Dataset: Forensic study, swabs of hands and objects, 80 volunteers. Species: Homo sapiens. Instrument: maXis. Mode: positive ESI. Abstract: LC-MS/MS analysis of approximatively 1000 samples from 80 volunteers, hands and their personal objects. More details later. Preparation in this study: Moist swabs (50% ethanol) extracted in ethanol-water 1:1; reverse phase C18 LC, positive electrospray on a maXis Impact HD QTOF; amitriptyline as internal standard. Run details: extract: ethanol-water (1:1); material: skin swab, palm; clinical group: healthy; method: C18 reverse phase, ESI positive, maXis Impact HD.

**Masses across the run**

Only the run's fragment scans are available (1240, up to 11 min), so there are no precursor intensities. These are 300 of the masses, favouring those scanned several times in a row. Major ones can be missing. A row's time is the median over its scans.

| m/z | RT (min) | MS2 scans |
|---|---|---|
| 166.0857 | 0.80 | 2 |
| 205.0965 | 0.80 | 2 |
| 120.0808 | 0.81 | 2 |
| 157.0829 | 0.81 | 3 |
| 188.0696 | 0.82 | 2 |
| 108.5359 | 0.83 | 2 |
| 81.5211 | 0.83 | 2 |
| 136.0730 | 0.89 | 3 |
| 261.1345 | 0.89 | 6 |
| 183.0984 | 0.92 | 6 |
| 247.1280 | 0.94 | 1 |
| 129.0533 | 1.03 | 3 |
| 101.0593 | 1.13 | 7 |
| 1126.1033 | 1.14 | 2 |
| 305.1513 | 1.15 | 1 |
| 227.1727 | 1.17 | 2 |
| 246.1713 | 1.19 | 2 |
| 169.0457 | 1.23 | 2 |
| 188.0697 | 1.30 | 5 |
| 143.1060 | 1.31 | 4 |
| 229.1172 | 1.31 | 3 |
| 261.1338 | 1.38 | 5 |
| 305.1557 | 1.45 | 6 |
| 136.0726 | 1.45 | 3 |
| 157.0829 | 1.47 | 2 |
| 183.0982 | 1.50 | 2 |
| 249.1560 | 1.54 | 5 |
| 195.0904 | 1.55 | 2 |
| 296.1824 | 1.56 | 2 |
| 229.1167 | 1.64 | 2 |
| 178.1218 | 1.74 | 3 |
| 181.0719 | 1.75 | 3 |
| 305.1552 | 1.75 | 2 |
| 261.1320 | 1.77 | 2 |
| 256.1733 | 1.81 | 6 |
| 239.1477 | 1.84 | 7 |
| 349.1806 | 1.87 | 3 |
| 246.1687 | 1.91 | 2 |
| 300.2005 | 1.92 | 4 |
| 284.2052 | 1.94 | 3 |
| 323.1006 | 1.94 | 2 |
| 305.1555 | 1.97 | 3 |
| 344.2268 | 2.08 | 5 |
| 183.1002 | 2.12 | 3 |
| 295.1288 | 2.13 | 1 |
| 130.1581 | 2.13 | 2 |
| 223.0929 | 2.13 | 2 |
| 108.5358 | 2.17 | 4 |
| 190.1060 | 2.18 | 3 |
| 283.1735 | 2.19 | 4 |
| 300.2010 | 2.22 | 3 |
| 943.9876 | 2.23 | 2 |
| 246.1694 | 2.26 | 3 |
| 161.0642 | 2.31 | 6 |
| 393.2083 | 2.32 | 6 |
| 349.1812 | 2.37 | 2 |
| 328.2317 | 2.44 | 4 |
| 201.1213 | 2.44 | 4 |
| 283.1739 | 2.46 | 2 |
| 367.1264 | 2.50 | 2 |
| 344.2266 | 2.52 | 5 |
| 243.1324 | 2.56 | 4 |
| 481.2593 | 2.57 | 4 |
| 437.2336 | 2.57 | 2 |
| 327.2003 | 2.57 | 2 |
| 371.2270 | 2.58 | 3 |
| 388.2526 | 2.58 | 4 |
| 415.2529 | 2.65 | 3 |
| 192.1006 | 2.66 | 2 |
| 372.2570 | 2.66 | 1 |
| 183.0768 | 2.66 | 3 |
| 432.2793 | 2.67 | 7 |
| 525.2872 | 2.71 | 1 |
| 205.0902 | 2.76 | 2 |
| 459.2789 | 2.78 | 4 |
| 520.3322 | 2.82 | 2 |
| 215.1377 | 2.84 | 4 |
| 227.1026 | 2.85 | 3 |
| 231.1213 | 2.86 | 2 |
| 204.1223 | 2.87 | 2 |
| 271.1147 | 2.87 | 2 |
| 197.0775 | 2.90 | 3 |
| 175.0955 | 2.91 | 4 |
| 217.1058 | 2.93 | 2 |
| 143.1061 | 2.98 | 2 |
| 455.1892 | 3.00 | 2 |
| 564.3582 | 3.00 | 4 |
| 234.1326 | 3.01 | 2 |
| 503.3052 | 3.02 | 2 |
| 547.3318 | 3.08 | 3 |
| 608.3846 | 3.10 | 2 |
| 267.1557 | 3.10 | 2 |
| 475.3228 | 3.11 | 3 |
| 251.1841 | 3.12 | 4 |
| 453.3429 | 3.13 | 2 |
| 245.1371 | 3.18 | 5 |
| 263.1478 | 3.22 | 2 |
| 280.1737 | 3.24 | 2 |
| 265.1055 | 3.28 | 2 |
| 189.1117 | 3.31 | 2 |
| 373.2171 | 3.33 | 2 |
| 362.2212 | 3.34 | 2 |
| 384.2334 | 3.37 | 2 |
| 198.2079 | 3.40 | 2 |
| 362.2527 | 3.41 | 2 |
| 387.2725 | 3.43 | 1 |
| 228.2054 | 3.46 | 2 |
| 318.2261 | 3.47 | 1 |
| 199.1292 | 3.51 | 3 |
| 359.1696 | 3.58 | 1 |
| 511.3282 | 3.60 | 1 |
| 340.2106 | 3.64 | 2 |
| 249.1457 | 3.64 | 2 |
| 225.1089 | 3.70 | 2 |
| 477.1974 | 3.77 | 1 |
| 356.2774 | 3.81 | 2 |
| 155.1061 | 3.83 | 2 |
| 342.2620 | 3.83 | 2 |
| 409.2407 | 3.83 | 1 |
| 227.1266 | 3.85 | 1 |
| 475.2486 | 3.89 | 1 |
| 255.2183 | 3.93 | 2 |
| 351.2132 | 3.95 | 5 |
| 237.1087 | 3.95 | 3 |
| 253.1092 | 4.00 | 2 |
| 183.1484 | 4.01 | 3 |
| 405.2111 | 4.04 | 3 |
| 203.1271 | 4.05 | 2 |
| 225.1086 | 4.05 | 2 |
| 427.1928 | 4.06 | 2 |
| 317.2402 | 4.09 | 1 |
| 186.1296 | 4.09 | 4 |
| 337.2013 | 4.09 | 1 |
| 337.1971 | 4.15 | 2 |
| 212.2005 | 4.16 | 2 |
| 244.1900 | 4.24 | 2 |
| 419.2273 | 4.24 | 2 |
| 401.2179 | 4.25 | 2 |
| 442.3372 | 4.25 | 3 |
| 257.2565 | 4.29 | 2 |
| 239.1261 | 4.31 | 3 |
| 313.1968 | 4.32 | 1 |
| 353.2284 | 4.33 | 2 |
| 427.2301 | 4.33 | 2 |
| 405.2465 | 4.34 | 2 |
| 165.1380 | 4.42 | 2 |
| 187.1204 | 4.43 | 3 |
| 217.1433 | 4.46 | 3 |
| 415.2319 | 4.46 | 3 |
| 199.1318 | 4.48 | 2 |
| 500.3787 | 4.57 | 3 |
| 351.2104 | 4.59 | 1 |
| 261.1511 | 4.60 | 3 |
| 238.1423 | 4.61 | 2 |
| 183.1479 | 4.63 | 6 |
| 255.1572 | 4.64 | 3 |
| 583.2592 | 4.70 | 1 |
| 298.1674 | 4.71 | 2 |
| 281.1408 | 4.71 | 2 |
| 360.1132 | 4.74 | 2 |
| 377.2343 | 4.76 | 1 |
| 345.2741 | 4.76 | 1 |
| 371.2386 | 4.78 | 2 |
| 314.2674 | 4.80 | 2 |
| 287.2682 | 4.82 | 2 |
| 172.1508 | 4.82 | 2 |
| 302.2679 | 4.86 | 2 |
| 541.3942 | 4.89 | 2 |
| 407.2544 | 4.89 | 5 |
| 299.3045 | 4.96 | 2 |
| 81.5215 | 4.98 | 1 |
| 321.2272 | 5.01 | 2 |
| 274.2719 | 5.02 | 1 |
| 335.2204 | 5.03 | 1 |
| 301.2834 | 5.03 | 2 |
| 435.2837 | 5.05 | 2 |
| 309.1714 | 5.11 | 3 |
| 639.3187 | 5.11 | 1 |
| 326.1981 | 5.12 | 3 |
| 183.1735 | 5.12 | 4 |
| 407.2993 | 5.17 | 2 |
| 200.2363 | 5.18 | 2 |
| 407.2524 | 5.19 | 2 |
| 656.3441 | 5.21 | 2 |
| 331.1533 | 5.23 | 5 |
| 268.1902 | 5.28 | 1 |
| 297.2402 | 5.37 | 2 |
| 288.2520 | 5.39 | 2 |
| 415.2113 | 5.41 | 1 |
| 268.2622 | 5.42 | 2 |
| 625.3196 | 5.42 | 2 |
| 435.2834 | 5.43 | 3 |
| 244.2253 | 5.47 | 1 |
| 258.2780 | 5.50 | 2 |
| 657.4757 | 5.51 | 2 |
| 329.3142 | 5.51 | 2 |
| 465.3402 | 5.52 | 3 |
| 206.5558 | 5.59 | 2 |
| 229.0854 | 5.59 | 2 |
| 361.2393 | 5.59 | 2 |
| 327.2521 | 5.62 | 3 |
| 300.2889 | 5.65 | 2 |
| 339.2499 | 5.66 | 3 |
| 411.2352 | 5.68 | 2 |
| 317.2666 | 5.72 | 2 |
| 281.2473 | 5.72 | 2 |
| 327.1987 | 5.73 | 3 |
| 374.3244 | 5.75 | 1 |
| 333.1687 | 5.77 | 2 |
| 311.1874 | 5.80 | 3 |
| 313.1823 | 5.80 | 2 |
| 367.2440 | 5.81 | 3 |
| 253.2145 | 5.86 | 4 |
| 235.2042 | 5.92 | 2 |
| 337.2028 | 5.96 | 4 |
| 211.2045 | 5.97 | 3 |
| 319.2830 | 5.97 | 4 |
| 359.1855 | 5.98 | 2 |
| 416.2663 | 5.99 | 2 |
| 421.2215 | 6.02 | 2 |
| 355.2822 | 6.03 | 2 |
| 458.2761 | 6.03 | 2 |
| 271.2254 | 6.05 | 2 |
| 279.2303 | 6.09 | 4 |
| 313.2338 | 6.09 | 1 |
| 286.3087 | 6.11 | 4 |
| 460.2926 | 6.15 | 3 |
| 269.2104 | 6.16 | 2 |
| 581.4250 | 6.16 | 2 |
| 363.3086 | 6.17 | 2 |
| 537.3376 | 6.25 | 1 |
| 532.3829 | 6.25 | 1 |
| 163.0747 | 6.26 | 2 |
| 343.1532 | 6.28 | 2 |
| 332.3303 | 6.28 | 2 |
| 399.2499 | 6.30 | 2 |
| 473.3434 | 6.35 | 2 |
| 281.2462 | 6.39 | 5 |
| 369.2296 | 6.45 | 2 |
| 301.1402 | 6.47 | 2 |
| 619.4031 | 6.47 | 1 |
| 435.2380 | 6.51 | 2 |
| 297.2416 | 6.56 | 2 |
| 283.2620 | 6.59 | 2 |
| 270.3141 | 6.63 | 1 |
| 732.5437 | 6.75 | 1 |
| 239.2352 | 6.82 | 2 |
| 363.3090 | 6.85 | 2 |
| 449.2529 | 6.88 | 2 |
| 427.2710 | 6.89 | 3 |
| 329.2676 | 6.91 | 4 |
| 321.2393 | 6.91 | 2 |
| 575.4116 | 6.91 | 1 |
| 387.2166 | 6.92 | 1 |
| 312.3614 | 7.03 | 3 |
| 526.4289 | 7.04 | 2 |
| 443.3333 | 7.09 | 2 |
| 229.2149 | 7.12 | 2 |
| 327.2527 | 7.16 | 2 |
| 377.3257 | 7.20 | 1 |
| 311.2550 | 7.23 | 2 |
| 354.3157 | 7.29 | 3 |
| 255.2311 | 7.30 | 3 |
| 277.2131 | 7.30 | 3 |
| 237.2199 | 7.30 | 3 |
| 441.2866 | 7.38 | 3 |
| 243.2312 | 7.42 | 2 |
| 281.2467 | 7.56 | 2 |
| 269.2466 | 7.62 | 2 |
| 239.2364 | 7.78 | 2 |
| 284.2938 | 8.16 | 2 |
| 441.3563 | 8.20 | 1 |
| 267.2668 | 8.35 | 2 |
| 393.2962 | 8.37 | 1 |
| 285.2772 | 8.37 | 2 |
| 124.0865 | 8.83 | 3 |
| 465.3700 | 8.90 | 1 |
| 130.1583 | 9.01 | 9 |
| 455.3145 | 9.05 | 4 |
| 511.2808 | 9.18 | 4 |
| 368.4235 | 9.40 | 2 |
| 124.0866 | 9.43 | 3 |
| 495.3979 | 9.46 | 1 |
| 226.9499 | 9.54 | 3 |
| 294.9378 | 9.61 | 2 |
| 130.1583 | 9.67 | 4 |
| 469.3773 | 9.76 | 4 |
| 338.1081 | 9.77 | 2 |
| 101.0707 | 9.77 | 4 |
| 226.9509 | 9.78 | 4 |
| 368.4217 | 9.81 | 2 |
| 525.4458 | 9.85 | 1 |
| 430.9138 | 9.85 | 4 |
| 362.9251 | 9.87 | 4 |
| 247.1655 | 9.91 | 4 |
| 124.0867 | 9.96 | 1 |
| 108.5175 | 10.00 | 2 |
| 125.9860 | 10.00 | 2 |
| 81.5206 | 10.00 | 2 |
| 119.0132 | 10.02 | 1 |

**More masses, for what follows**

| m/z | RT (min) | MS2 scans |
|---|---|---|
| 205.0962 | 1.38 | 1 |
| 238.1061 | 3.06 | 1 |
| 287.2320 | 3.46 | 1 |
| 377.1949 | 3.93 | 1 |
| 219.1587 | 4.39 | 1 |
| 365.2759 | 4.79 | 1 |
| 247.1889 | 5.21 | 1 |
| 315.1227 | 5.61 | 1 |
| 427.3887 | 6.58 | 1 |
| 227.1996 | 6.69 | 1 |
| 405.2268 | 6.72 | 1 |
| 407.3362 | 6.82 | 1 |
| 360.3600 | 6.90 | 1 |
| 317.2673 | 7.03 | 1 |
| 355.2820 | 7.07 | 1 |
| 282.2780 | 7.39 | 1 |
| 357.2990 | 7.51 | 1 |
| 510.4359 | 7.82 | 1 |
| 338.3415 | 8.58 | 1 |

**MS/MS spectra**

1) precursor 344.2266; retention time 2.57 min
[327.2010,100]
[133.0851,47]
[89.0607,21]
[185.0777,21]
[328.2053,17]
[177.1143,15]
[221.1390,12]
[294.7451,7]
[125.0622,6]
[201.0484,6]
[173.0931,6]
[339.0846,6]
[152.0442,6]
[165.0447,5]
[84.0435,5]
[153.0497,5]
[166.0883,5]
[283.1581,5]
Likely heptaethylene glycol, OCCOCCOCCOCCOCCOCCOCCO (C14H30O8, [M+NH4]+). Likely class: Organooxygen compounds. A better scan would help confirm this.
Peaks: 327.2010 C14H31O8+ (NH3 lost); 177.1143 C11H15NO+•; 133.0851 C6H13O3+ (piece *CCOCCOCCO)
Candidates for C14H30O8 [M+NH4]+, with the chance of each: heptaethylene glycol, OCCOCCOCCOCCOCCOCCOCCO: 0.88; not listed: 0.12

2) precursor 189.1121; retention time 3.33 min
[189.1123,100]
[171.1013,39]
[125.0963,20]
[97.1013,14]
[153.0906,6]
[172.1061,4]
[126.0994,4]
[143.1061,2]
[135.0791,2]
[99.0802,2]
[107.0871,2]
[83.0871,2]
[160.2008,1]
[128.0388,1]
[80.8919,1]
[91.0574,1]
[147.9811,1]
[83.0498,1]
Azelaic acid, C9H16O4, [M+H]+, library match (level 2). SMILES O=C(O)CCCCCCCC(=O)O. Belongs to Fatty Acyls.
Peaks: 189.1123 C9H17O4+ (precursor); 171.1013 C9H15O3+ (H2O lost); 153.0906 C9H13O2+ (2 H2O lost); 143.1061 C8H15O2+ (CH2O2 lost); 135.0791 C9H11O+ (3 H2O lost); 125.0963 C8H13O+ (CH2O2 + H2O lost); 97.1013 C7H13+ (C2H4O4 lost); 83.0498 C5H7O+

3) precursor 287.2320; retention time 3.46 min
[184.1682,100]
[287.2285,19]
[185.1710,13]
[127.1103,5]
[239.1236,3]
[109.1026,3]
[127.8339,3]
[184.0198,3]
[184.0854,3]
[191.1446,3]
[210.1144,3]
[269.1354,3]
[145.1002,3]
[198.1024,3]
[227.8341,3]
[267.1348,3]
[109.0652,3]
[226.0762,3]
Likely carboxymethyl-dimethyl-[3-(octanoylamino)propyl]azanium, CCCCCCCC(=O)NCCC[N+](C)(C)CC(=O)[O-] (C15H30N2O3, [M+H]+). A better scan would help confirm this.
Peaks: 184.1682 C11H22NO+ (piece *CCCNC(=O)CCCCCCC); 127.1103 C8H15O+ (piece *C(=O)CCCCCCC)
Candidates for C15H30N2O3 [M+H]+, with the chance of each: carboxymethyl-dimethyl-[3-(octanoylamino)propyl]azanium, CCCCCCCC(=O)NCCC[N+](C)(C)CC(=O)[O-]: 0.71; not listed: 0.29

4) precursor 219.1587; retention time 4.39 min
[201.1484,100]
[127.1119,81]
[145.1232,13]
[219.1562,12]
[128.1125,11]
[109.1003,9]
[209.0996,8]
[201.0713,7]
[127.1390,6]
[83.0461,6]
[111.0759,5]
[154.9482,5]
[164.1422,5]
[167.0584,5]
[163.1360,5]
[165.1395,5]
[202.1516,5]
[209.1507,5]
A weak lead: MG 8:0, C11H22O4, [M+H]+. A better scan would help confirm this.
Peaks: 219.1562 C11H23O4+ (precursor); 201.1484 C11H21O3+ (H2O lost); 127.1119 C8H15O+ (C3H8O3 lost); 109.1003 C8H13+

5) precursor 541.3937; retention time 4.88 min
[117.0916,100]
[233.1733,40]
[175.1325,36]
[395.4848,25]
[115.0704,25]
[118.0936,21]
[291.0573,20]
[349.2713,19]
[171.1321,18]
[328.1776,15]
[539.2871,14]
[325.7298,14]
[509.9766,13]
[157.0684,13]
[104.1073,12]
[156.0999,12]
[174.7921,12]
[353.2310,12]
Likely PPG (9), CC(O)COC(C)COC(C)COC(C)COC(C)COC(C)COC(C)COC(C)COC(C)CO (C27H56O10, [M+H]+). Some main peaks are unassigned, so the spectrum may be mixed.

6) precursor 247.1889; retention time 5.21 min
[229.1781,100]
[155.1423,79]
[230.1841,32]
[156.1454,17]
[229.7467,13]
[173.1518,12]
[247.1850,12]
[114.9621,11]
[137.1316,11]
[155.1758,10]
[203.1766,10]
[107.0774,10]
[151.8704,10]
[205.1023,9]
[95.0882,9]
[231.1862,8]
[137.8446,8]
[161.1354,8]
A weak lead: MG 10:0, C13H26O4, [M+H]+. A better scan would help confirm this.
Peaks: 229.1781 C13H25O3+ (H2O lost); 155.1423 C10H19O+ (C3H8O3 lost); 137.1316 C10H17+

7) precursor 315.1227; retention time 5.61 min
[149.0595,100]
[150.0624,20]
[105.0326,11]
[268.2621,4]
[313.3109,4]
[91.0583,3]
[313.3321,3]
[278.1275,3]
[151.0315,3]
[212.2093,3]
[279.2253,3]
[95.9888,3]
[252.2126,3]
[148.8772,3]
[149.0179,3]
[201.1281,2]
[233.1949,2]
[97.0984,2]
Tentatively Diethylene glycol dibenzoate, O=C(OCCOCCOC(=O)c1ccccc1)c1ccccc1 (C18H18O5, [M+H]+). A better scan would help confirm this.
Peaks: 149.0595 C9H9O2+; 105.0326 C7H5O+
Candidates for C18H18O5 [M+H]+, with the chance of each: Diethylene glycol dibenzoate, O=C(OCCOCCOC(=O)c1ccccc1)c1ccccc1: 0.50; not listed: 0.50

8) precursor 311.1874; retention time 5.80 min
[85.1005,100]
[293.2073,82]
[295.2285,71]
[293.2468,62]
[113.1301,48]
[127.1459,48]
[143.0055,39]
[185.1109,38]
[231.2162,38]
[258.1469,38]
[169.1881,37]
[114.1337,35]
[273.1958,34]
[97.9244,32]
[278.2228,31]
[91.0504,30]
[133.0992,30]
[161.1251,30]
Tentatively C12-ae1s (tentative), CCCCCCCCCCCCOCCOS(=O)(=O)O or a related isomer (C14H30O5S, [M+H]+). Some main peaks are unassigned, so the spectrum may be mixed.

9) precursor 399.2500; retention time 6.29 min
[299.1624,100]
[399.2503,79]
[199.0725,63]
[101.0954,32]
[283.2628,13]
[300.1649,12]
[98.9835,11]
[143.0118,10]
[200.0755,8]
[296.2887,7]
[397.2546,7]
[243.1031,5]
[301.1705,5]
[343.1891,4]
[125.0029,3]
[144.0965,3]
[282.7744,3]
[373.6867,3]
Level 3: C18H39O7P | [M+H]+ | Tri(butoxyethyl)phosphate or isomer | CCCCOCCOP(=O)(OCCOCCCC)OCCOCCCC. Belongs to Organic acids and derivatives / Organic phosphoric acids and derivatives.
Peaks: 399.2503 C18H40O7P+ (precursor); 299.1624 C12H28O6P+; 199.0725 C6H16O5P+; 101.0954 C6H13O+; 98.9835 H4O4P+

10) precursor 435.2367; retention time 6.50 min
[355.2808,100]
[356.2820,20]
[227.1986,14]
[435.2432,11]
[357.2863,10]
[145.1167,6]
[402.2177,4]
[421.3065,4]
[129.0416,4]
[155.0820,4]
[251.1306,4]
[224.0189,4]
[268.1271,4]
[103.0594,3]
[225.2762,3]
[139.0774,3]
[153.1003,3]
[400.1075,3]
[M+Na]+ of C19H40O7S; probably 2-[2-(2-tridecoxyethoxy)ethoxy]ethyl hydrogen sulfate, CCCCCCCCCCCCCOCCOCCOCCOS(=O)(=O)O or a near isomer.
Peaks: 355.2808 C19H40NaO4+ (SO3 lost); 227.1986 C14H27O2+

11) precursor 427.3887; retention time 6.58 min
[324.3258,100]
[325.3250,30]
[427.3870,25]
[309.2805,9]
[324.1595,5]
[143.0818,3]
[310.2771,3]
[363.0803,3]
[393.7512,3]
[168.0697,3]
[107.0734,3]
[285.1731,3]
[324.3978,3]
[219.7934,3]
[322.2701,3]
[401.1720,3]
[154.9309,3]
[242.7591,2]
Tentatively carboxymethyl-dimethyl-[3-(octadecanoylamino)propyl]azanium, CCCCCCCCCCCCCCCCCC(=O)NCCC[N+](C)(C)CC(=O)[O-] or a related isomer (C25H50N2O3, [M+H]+). A better scan would help confirm this.
Peaks: 427.3870 C25H51N2O3+ (precursor); 324.3258 C21H42NO+

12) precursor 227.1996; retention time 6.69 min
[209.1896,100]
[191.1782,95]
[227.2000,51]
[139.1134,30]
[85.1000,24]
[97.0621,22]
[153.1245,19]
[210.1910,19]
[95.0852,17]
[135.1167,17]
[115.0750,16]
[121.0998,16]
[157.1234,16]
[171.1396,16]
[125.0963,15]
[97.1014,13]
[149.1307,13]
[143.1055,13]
Tentatively delta-Tetradecalactone, CCCCCCCCCC1CCCC(=O)O1 or a related isomer (C14H26O2, [M+H]+).
Peaks: 227.2000 C14H27O2+ (precursor); 209.1896 C14H25O+ (H2O lost); 191.1782 C14H23+ (2 H2O lost); 143.1055 C8H15O2+ (C6H12 lost); 125.0963 C8H13O+; 121.0998 C9H13+; 115.0750 C6H11O2+; 97.1014 C7H13+; 95.0852 C7H11+; 85.1000 C6H13+
Candidates for C14H26O2 [M+H]+, with the chance of each: delta-Tetradecalactone, CCCCCCCCCC1CCCC(=O)O1: 0.36; gamma-Tetradecalactone, CCCCCCCCCCC1CCC(=O)O1: 0.07; 8-heptyloxocan-2-one, CCCCCCCC1CCCCCC(=O)O1: 0.04; not listed: 0.53

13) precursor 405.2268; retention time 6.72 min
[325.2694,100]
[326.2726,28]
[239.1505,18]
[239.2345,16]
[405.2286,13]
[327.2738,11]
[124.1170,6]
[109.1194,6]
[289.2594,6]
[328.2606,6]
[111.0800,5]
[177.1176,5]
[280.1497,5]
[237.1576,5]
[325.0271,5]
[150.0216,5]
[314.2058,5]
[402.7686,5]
Tentatively 2-(2-tetradecoxyethoxy)ethyl hydrogen sulfate, CCCCCCCCCCCCCCOCCOCCOS(=O)(=O)O or a related isomer (C18H38O6S, [M+Na]+). Likely class: Organic sulfuric acids and derivatives. Another ion of the same compound would help confirm this.
Peaks: 405.2286 C18H38NaO6S+ (precursor); 325.2694 C18H38NaO3+ (SO3 lost); 239.2345 C16H31O+; 111.0800 C7H11O+

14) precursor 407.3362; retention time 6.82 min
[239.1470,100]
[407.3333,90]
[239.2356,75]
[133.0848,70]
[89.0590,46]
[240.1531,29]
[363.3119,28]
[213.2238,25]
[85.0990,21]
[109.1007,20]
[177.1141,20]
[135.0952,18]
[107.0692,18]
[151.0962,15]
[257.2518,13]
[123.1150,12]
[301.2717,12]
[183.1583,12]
Tentatively Laureth-5, CCCCCCCCCCCCOCCOCCOCCOCCOCCO or a related isomer (C22H46O6, [M+H]+). Likely class: Organooxygen compounds.
Peaks: 407.3333 C22H47O6+ (precursor); 363.3119 C20H43O5+ (C2H4O lost); 301.2717 C18H37O3+; 239.1470 C10H23O6+; 151.0962 C6H15O4+; 109.1007 C8H13+; 107.0692 C4H11O3+
Candidates for C22H46O6 [M+H]+, with the chance of each: Laureth-5, CCCCCCCCCCCCOCCOCCOCCOCCOCCO: 0.34; CCCCCCCC(C)CCCOCCOCCOCCOCCOCCO: 0.04; CCCCCCCCC(C)CCOCCOCCOCCOCCOCCO: 0.04; CCCCCCCCCCC(C)OCCOCCOCCOCCOCCO: 0.04; CCCCCCC(C)CCCCOCCOCCOCCOCCOCCO: 0.04; not listed: 0.50

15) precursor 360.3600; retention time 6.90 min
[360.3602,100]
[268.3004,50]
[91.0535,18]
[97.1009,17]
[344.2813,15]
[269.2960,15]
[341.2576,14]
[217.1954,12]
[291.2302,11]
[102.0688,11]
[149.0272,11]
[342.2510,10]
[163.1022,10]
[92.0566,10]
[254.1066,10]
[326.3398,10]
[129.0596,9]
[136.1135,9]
Tentatively Cetalkonium, CCCCCCCCCCCCCCCC[N+](C)(C)Cc1ccccc1 or a related isomer (C25H46N, [M]+).

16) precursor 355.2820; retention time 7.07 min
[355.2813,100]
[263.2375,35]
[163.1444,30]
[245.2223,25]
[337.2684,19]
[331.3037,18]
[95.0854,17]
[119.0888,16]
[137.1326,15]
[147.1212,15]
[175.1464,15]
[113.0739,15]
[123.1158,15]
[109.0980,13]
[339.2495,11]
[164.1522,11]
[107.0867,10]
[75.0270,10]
Likely the lipid MG 18:2 (C21H38O4, [M+H]+).

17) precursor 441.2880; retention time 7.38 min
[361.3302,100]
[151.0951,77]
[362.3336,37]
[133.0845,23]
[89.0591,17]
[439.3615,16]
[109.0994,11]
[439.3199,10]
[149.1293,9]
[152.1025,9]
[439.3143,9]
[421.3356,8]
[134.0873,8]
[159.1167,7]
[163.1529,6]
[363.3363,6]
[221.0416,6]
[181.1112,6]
Tentatively 2-[2-(2-pentadecoxyethoxy)ethoxy]ethyl hydrogen sulfate, CCCCCCCCCCCCCCCOCCOCCOCCOS(=O)(=O)O or a related isomer (C21H44O7S, [M+H]+).
Peaks: 361.3302 C21H45O4+ (SO3 lost); 159.1167 C12H15+; 151.0951 C6H15O4+; 133.0845 C6H13O3+; 89.0591 C4H9O2+

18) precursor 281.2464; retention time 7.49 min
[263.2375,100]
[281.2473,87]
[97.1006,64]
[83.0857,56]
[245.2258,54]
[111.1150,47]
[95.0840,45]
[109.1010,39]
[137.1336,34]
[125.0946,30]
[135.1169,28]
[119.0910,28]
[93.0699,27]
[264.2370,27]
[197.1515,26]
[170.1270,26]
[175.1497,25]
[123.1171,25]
Likely the lipid FA 18:2 (C18H32O2, [M+H]+).

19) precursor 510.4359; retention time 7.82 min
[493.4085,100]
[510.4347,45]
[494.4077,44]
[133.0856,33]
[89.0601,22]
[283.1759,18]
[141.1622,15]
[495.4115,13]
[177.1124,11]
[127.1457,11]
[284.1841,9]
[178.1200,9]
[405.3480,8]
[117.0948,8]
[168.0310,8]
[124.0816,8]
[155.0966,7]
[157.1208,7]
Tentatively CCCCCCCCCCCCCCCOCCOCCOCCOCCOCCOCCO or a related isomer (C27H56O7, [M+NH4]+). Likely class: Organooxygen compounds. A better scan would help confirm this.
Peaks: 510.4347 C27H60NO7+ (precursor); 493.4085 C27H57O7+ (NH3 lost); 283.1759 C12H27O7+; 157.1208 C9H17O2+

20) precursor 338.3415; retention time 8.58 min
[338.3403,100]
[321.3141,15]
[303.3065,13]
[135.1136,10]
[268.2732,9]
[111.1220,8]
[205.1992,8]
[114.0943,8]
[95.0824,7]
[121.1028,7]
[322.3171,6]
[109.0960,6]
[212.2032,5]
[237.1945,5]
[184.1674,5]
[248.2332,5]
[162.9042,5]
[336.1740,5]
Likely the lipid FA 22:1 amide (C22H43NO, [M+H]+).

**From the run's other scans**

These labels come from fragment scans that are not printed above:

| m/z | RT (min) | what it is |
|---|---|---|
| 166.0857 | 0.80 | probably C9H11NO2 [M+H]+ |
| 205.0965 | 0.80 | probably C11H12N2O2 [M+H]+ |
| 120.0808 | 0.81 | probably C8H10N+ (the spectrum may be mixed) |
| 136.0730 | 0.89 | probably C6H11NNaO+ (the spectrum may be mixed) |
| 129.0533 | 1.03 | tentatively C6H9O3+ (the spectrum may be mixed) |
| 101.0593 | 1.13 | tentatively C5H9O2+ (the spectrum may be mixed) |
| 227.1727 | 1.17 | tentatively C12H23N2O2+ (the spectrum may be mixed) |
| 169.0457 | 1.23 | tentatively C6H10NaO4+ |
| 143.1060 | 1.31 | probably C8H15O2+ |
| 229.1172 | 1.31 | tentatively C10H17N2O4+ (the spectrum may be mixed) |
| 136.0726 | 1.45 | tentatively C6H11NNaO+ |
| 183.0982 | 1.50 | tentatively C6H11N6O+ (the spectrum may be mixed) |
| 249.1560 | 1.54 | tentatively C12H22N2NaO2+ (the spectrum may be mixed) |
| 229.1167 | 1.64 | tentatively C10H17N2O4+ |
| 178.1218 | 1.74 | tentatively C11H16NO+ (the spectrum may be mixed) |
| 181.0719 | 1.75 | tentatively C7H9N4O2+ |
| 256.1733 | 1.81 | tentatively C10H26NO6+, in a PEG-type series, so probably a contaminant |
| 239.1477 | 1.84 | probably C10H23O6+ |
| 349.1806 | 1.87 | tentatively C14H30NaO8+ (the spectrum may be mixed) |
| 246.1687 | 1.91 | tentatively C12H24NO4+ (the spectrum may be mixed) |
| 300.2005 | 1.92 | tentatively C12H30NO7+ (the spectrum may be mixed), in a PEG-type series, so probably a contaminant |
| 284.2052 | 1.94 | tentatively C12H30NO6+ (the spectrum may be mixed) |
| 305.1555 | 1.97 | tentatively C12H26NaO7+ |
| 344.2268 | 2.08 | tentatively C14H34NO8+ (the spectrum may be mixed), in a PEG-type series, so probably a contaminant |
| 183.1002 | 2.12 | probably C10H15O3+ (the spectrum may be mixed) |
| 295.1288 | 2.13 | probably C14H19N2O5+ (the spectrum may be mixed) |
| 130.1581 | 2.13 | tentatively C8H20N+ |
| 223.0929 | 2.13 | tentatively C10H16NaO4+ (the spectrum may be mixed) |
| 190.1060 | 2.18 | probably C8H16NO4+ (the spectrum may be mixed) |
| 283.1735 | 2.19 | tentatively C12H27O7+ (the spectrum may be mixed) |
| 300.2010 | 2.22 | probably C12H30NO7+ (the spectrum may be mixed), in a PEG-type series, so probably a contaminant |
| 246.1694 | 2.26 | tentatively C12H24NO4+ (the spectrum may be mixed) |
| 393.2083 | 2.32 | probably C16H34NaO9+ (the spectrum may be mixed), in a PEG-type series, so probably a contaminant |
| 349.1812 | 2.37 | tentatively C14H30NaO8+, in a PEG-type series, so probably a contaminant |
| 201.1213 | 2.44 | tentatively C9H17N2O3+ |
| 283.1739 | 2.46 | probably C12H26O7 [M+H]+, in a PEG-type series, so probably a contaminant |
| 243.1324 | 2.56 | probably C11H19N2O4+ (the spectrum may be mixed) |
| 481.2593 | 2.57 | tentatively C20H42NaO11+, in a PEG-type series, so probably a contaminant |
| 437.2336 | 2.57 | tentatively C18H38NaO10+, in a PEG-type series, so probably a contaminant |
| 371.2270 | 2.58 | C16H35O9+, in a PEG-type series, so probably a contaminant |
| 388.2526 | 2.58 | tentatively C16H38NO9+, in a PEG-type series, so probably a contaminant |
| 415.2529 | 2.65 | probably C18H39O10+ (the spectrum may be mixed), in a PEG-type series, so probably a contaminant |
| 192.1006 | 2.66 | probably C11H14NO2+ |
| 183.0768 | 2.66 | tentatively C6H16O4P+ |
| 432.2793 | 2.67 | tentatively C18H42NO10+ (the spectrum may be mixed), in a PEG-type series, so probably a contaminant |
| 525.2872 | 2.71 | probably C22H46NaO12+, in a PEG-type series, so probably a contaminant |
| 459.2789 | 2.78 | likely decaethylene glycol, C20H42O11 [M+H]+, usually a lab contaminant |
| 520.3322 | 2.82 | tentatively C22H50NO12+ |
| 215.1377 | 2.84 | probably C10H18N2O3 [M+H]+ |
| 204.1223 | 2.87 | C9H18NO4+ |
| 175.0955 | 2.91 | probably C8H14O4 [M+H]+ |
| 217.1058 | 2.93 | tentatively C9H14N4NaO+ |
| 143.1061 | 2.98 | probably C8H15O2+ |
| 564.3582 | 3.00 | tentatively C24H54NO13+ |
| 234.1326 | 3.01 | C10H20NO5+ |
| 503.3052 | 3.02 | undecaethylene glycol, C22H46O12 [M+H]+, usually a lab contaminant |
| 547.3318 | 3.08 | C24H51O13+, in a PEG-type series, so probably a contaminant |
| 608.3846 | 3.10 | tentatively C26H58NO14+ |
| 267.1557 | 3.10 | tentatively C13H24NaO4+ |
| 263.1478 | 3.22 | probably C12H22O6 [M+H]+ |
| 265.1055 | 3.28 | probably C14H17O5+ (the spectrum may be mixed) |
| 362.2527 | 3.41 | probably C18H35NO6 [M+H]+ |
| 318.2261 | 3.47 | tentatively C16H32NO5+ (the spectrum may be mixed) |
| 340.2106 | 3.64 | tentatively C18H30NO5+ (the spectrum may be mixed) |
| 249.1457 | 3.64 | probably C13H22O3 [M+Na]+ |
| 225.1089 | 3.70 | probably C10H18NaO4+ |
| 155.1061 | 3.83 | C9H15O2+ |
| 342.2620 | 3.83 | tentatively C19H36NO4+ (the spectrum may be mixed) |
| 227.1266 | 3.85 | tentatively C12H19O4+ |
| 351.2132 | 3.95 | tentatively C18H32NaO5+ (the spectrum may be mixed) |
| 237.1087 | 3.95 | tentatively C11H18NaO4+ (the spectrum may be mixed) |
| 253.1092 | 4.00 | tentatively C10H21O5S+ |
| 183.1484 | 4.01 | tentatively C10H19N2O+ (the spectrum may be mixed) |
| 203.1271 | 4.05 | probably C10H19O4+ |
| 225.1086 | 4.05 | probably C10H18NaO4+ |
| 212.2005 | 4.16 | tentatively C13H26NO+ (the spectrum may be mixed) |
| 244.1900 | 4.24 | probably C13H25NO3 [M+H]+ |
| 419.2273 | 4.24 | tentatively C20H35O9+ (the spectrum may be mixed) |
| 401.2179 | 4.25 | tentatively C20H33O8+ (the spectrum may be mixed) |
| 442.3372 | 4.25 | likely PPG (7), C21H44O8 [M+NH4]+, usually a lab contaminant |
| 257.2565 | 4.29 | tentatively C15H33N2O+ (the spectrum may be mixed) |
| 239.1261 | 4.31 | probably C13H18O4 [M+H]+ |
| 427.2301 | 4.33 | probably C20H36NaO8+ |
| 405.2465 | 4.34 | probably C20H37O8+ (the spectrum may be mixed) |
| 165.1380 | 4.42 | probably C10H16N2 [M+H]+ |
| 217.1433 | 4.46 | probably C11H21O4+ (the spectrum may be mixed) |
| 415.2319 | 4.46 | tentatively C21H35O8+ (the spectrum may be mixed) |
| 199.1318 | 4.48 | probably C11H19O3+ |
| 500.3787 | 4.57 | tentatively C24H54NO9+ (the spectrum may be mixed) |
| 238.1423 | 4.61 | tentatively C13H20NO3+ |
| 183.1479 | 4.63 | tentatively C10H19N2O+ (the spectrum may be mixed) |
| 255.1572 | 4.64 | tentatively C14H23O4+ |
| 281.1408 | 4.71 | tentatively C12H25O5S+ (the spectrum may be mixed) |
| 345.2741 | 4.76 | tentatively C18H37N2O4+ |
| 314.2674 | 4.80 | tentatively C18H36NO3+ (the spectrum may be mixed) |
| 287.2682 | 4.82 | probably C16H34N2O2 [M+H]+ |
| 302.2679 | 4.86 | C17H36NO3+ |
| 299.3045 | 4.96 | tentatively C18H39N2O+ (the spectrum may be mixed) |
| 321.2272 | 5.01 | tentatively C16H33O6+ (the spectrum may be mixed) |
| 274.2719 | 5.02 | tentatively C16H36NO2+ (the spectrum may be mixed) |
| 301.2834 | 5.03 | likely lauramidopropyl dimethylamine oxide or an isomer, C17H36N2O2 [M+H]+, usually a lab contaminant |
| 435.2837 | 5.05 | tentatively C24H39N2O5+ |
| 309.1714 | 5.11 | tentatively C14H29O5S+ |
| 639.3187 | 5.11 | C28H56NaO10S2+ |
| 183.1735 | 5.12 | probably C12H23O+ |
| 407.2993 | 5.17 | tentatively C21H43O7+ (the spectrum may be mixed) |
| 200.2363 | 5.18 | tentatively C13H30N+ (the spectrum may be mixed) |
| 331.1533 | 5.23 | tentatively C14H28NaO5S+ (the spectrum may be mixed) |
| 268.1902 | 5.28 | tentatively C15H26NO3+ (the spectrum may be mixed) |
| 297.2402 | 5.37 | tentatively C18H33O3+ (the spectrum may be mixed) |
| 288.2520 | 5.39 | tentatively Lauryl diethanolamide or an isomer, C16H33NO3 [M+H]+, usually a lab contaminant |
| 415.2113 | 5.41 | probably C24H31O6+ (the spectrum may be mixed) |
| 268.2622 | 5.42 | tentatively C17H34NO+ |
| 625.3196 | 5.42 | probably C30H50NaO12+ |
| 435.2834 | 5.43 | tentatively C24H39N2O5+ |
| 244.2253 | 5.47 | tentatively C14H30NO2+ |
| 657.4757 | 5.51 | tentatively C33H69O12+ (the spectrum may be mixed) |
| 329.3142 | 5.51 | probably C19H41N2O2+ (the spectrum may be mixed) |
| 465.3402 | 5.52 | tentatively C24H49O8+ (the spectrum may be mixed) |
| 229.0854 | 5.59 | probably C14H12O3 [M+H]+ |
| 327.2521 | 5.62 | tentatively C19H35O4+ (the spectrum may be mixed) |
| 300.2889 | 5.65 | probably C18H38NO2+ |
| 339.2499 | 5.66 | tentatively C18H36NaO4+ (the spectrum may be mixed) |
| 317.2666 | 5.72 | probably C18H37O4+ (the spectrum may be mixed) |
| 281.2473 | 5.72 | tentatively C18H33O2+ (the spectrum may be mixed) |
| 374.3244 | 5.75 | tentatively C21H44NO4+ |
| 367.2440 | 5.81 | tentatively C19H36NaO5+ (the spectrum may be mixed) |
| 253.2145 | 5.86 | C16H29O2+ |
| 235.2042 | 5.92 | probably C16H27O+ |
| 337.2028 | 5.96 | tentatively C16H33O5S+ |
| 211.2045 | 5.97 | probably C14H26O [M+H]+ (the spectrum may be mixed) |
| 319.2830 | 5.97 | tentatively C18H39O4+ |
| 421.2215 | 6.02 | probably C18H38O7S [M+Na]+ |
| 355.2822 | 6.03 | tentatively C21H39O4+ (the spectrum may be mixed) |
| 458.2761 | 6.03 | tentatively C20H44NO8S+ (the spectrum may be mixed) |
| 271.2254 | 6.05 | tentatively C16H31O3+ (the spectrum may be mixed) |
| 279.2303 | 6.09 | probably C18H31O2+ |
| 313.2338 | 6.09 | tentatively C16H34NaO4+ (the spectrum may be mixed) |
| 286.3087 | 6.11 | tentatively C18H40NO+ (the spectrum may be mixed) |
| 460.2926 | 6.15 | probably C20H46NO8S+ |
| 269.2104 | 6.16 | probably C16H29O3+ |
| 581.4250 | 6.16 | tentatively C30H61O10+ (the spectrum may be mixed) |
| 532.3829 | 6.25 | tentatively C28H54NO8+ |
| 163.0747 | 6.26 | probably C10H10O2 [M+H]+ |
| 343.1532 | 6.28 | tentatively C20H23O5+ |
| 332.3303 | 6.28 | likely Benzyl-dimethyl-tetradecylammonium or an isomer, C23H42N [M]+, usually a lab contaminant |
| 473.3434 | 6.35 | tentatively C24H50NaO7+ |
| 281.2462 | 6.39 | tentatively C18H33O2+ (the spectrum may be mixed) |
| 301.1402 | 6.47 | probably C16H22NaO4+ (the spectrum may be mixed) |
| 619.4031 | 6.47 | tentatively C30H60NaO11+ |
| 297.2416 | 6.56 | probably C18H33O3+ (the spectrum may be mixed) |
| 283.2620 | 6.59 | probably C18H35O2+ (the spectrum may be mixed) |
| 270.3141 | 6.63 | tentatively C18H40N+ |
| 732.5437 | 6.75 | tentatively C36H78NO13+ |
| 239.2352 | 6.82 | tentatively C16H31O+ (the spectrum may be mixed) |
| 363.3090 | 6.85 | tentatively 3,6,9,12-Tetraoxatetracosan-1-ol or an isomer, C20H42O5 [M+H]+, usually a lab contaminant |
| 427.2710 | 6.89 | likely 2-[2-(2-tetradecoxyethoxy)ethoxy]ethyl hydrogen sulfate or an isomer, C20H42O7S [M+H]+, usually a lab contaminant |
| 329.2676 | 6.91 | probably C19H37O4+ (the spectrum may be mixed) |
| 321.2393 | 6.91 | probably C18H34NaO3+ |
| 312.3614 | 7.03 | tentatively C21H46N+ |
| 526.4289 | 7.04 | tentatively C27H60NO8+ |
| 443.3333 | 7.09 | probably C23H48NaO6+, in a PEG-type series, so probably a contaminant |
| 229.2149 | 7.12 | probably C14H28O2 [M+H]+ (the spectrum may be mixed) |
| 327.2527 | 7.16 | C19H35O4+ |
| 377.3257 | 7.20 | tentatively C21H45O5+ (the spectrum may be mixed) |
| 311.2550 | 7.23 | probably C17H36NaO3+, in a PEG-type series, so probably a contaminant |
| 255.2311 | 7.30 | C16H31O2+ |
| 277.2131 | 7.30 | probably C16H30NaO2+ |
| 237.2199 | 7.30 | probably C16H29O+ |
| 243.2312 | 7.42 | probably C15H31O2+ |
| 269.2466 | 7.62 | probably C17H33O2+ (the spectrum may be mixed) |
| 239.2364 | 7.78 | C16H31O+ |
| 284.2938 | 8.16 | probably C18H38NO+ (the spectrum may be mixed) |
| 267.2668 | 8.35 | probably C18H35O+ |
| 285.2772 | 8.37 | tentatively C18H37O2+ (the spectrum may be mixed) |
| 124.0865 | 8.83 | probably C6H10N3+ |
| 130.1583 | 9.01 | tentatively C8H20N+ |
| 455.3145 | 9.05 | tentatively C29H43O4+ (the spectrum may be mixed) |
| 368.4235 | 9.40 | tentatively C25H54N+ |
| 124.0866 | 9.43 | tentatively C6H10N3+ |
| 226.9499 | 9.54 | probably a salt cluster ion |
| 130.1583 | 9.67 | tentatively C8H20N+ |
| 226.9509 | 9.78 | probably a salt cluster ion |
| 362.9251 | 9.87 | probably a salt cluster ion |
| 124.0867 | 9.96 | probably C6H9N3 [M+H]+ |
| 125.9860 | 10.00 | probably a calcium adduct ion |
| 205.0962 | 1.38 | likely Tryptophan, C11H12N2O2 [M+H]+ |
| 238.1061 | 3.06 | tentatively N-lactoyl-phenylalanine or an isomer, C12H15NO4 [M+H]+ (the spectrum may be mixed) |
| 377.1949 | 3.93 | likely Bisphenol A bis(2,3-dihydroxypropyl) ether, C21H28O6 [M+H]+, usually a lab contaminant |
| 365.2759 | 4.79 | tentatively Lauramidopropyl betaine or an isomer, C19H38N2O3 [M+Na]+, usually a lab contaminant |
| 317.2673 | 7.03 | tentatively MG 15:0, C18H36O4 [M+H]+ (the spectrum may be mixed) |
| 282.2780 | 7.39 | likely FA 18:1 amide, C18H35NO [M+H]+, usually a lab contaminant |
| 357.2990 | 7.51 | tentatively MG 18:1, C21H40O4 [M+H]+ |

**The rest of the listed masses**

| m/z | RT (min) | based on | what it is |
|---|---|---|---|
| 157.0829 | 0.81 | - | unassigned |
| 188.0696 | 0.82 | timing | probably [M+H-NH3]+ of the molecule that gives 205.0965 (C11H12N2O2) |
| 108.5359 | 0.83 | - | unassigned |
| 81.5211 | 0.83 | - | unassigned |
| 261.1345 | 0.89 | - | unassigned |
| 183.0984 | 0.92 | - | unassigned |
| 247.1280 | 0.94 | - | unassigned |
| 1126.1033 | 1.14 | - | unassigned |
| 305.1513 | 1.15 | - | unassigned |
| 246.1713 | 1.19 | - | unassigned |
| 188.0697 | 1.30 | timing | probably [M+H-NH3]+ of the molecule that gives 205.0962 (likely Tryptophan) |
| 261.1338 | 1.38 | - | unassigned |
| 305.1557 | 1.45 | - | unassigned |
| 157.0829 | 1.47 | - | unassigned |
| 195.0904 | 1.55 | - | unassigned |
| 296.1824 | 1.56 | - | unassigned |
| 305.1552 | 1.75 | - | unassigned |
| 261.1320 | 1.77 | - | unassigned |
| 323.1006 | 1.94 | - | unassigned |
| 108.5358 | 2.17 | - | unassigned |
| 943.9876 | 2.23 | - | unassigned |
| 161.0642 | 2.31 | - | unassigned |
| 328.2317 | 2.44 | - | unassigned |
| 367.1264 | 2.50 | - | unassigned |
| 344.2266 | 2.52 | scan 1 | likely heptaethylene glycol, C14H30O8 [M+NH4]+, usually a lab contaminant |
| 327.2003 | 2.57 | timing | probably [M+H]+ of the molecule that gives 344.2266 (likely heptaethylene glycol), usually a lab contaminant |
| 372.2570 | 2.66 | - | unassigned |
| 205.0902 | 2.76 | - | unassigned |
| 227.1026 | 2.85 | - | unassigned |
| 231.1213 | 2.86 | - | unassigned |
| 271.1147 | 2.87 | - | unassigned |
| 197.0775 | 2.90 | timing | probably [M+Na]+ of the molecule that gives 175.0955 (C8H14O4) |
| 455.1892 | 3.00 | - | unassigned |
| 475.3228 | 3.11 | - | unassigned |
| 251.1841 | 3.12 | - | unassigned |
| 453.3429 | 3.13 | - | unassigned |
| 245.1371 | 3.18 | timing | probably [M+H-H2O]+ of the molecule that gives 263.1478 (C12H22O6) |
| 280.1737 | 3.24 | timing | probably [M+NH4]+ of the molecule that gives 263.1478 (C12H22O6) |
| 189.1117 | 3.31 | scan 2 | putatively Azelaic acid, C9H16O4 [M+H]+ |
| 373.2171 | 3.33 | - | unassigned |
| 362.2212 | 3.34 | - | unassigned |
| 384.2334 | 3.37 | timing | probably [M+Na]+ of the molecule that gives 362.2527 (C18H35NO6) |
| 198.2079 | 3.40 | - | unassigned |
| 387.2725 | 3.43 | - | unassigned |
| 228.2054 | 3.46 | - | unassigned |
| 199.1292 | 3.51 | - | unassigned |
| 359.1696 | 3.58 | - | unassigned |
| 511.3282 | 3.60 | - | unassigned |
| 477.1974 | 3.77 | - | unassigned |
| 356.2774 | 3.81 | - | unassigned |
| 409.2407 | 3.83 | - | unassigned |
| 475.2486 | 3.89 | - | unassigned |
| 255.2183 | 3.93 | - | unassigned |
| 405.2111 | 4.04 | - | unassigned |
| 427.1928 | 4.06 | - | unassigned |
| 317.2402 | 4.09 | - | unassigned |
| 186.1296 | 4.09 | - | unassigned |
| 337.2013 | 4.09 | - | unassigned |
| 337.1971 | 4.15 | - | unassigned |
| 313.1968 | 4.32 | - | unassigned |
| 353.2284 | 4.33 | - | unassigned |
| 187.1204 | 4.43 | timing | probably [M+Na]+ of the molecule that gives 165.1380 (C10H16N2) |
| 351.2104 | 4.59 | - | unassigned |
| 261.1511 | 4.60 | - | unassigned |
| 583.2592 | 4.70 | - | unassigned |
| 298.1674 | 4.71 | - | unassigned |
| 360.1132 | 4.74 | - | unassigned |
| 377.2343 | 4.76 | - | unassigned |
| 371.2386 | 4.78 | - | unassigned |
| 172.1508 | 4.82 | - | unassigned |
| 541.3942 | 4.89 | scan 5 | likely PPG (9), C27H56O10 [M+H]+ (the spectrum may be mixed), usually a lab contaminant |
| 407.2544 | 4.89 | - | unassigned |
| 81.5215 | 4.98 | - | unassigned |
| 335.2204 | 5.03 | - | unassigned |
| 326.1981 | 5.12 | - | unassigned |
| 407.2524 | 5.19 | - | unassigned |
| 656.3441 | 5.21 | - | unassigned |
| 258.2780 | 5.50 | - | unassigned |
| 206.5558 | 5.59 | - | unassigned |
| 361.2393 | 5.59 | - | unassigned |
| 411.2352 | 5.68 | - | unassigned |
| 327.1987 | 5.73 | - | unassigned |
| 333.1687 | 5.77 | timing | probably [M+Na]+ of the molecule that gives 311.1874 (tentatively C12-ae1s (tentative) or an isomer), usually a lab contaminant |
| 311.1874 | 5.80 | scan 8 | tentatively C12-ae1s (tentative) or an isomer, C14H30O5S [M+H]+ (the spectrum may be mixed), usually a lab contaminant |
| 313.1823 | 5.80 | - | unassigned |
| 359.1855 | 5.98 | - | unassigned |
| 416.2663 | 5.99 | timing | probably [M+NH4]+ of the molecule that gives 421.2215 (C18H38O7S) |
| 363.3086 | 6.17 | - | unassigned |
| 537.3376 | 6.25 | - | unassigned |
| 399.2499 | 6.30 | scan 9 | tentatively Tri(butoxyethyl)phosphate or an isomer, C18H39O7P [M+H]+, usually a lab contaminant |
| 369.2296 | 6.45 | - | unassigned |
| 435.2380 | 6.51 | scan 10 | likely 2-[2-(2-tridecoxyethoxy)ethoxy]ethyl hydrogen sulfate or an isomer, C19H40O7S [M+Na]+, usually a lab contaminant |
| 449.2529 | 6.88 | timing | probably [M+Na]+ of the molecule that gives 427.2710 (C20H42O7S), usually a lab contaminant |
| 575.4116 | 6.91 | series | probably an ethoxylated polymer, in a series with steps of C2H4O |
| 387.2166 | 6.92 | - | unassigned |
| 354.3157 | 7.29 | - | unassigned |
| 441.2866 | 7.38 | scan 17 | tentatively 2-[2-(2-pentadecoxyethoxy)ethoxy]ethyl hydrogen sulfate or an isomer, C21H44O7S [M+H]+, usually a lab contaminant |
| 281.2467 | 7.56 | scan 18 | likely FA 18:2, C18H32O2 [M+H]+ |
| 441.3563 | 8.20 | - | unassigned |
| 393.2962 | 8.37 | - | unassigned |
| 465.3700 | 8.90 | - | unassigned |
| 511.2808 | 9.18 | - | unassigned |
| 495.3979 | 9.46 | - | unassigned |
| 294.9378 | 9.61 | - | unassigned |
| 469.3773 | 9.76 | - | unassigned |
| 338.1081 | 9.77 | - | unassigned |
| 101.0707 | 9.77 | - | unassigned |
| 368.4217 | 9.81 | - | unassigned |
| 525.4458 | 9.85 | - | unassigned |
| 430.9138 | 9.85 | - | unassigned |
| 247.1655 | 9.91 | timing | probably [2M+H]+ of the molecule that gives 124.0867 (C6H9N3) |
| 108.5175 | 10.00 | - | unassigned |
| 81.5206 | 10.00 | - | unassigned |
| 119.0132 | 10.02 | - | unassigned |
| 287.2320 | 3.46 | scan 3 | likely carboxymethyl-dimethyl-[3-(octanoylamino)propyl]azanium, C15H30N2O3 [M+H]+, usually a lab contaminant |
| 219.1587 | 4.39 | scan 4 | tentatively MG 8:0, C11H22O4 [M+H]+ |
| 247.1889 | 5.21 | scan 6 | tentatively MG 10:0, C13H26O4 [M+H]+ |
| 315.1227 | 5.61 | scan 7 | tentatively Diethylene glycol dibenzoate, C18H18O5 [M+H]+, usually a lab contaminant |
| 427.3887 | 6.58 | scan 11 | tentatively carboxymethyl-dimethyl-[3-(octadecanoylamino)propyl]azanium or an isomer, C25H50N2O3 [M+H]+, usually a lab contaminant |
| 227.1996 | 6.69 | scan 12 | tentatively delta-Tetradecalactone or an isomer, C14H26O2 [M+H]+ |
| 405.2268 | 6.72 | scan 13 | tentatively 2-(2-tetradecoxyethoxy)ethyl hydrogen sulfate or an isomer, C18H38O6S [M+Na]+, usually a lab contaminant |
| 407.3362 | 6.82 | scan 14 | tentatively Laureth-5 or an isomer, C22H46O6 [M+H]+, usually a lab contaminant |
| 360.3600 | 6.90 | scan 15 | tentatively Cetalkonium or an isomer, C25H46N [M]+, usually a lab contaminant |
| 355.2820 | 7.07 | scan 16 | likely MG 18:2, C21H38O4 [M+H]+, though it lies in a PEG-type series |
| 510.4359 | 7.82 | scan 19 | tentatively CCCCCCCCCCCCCCCOCCOCCOCCOCCOCCOCCO or an isomer, C27H56O7 [M+NH4]+, usually a lab contaminant |
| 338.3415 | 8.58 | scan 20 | likely FA 22:1 amide, C22H43NO [M+H]+, usually a lab contaminant |

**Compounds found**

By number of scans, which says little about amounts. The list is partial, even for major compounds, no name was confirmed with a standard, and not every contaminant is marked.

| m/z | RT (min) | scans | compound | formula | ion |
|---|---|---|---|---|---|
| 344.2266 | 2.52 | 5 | likely heptaethylene glycol, usually a lab contaminant | C14H30O8 | [M+NH4]+ |
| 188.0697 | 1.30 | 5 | likely Tryptophan | C11H12N2O2 | probably [M+H-NH3]+ |
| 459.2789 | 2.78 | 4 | likely decaethylene glycol, usually a lab contaminant | C20H42O11 | [M+H]+ |
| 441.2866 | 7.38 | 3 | tentatively 2-[2-(2-pentadecoxyethoxy)ethoxy]ethyl hydrogen sulfate or an isomer, usually a lab contaminant | C21H44O7S | [M+H]+ |
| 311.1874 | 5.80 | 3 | tentatively C12-ae1s (tentative) or an isomer (the spectrum may be mixed), usually a lab contaminant | C14H30O5S | [M+H]+ |
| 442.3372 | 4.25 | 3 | likely PPG (7), usually a lab contaminant | C21H44O8 | [M+NH4]+ |
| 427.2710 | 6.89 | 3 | likely 2-[2-(2-tetradecoxyethoxy)ethoxy]ethyl hydrogen sulfate or an isomer, usually a lab contaminant | C20H42O7S | [M+H]+ |
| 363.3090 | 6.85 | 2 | tentatively 3,6,9,12-Tetraoxatetracosan-1-ol or an isomer, usually a lab contaminant | C20H42O5 | [M+H]+ |
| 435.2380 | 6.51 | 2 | likely 2-[2-(2-tridecoxyethoxy)ethoxy]ethyl hydrogen sulfate or an isomer, usually a lab contaminant | C19H40O7S | [M+Na]+ |
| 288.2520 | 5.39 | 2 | tentatively Lauryl diethanolamide or an isomer, usually a lab contaminant | C16H33NO3 | [M+H]+ |
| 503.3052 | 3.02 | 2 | undecaethylene glycol, usually a lab contaminant | C22H46O12 | [M+H]+ |
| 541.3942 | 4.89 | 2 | likely PPG (9) (the spectrum may be mixed), usually a lab contaminant | C27H56O10 | [M+H]+ |
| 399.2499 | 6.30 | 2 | tentatively Tri(butoxyethyl)phosphate or an isomer, usually a lab contaminant | C18H39O7P | [M+H]+ |
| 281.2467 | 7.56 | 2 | likely FA 18:2 | C18H32O2 | [M+H]+ |
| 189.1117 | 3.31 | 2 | putatively Azelaic acid | C9H16O4 | [M+H]+ |
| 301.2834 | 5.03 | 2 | likely lauramidopropyl dimethylamine oxide or an isomer, usually a lab contaminant | C17H36N2O2 | [M+H]+ |
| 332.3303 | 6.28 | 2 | likely Benzyl-dimethyl-tetradecylammonium or an isomer, usually a lab contaminant | C23H42N | [M]+ |
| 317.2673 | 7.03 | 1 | tentatively MG 15:0 (the spectrum may be mixed) | C18H36O4 | [M+H]+ |
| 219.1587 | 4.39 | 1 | tentatively MG 8:0 | C11H22O4 | [M+H]+ |
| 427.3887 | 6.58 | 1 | tentatively carboxymethyl-dimethyl-[3-(octadecanoylamino)propyl]azanium or an isomer, usually a lab contaminant | C25H50N2O3 | [M+H]+ |
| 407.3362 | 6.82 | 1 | tentatively Laureth-5 or an isomer, usually a lab contaminant | C22H46O6 | [M+H]+ |
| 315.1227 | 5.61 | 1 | tentatively Diethylene glycol dibenzoate, usually a lab contaminant | C18H18O5 | [M+H]+ |
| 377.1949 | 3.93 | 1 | likely Bisphenol A bis(2,3-dihydroxypropyl) ether, usually a lab contaminant | C21H28O6 | [M+H]+ |
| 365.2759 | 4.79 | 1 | tentatively Lauramidopropyl betaine or an isomer, usually a lab contaminant | C19H38N2O3 | [M+Na]+ |
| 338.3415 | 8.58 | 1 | likely FA 22:1 amide, usually a lab contaminant | C22H43NO | [M+H]+ |
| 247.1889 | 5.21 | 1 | tentatively MG 10:0 | C13H26O4 | [M+H]+ |
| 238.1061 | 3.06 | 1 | tentatively N-lactoyl-phenylalanine or an isomer (the spectrum may be mixed) | C12H15NO4 | [M+H]+ |
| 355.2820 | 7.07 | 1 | likely MG 18:2 | C21H38O4 | [M+H]+ |
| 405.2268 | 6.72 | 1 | tentatively 2-(2-tetradecoxyethoxy)ethyl hydrogen sulfate or an isomer, usually a lab contaminant | C18H38O6S | [M+Na]+ |
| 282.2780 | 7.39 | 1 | likely FA 18:1 amide, usually a lab contaminant | C18H35NO | [M+H]+ |
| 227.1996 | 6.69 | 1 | tentatively delta-Tetradecalactone or an isomer | C14H26O2 | [M+H]+ |
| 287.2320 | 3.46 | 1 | likely carboxymethyl-dimethyl-[3-(octanoylamino)propyl]azanium, usually a lab contaminant | C15H30N2O3 | [M+H]+ |
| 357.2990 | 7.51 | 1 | tentatively MG 18:1 | C21H40O4 | [M+H]+ |
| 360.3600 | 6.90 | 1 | tentatively Cetalkonium or an isomer, usually a lab contaminant | C25H46N | [M]+ |
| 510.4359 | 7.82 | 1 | tentatively CCCCCCCCCCCCCCCOCCOCCOCCOCCOCCOCCO or an isomer, usually a lab contaminant | C27H56O7 | [M+NH4]+ |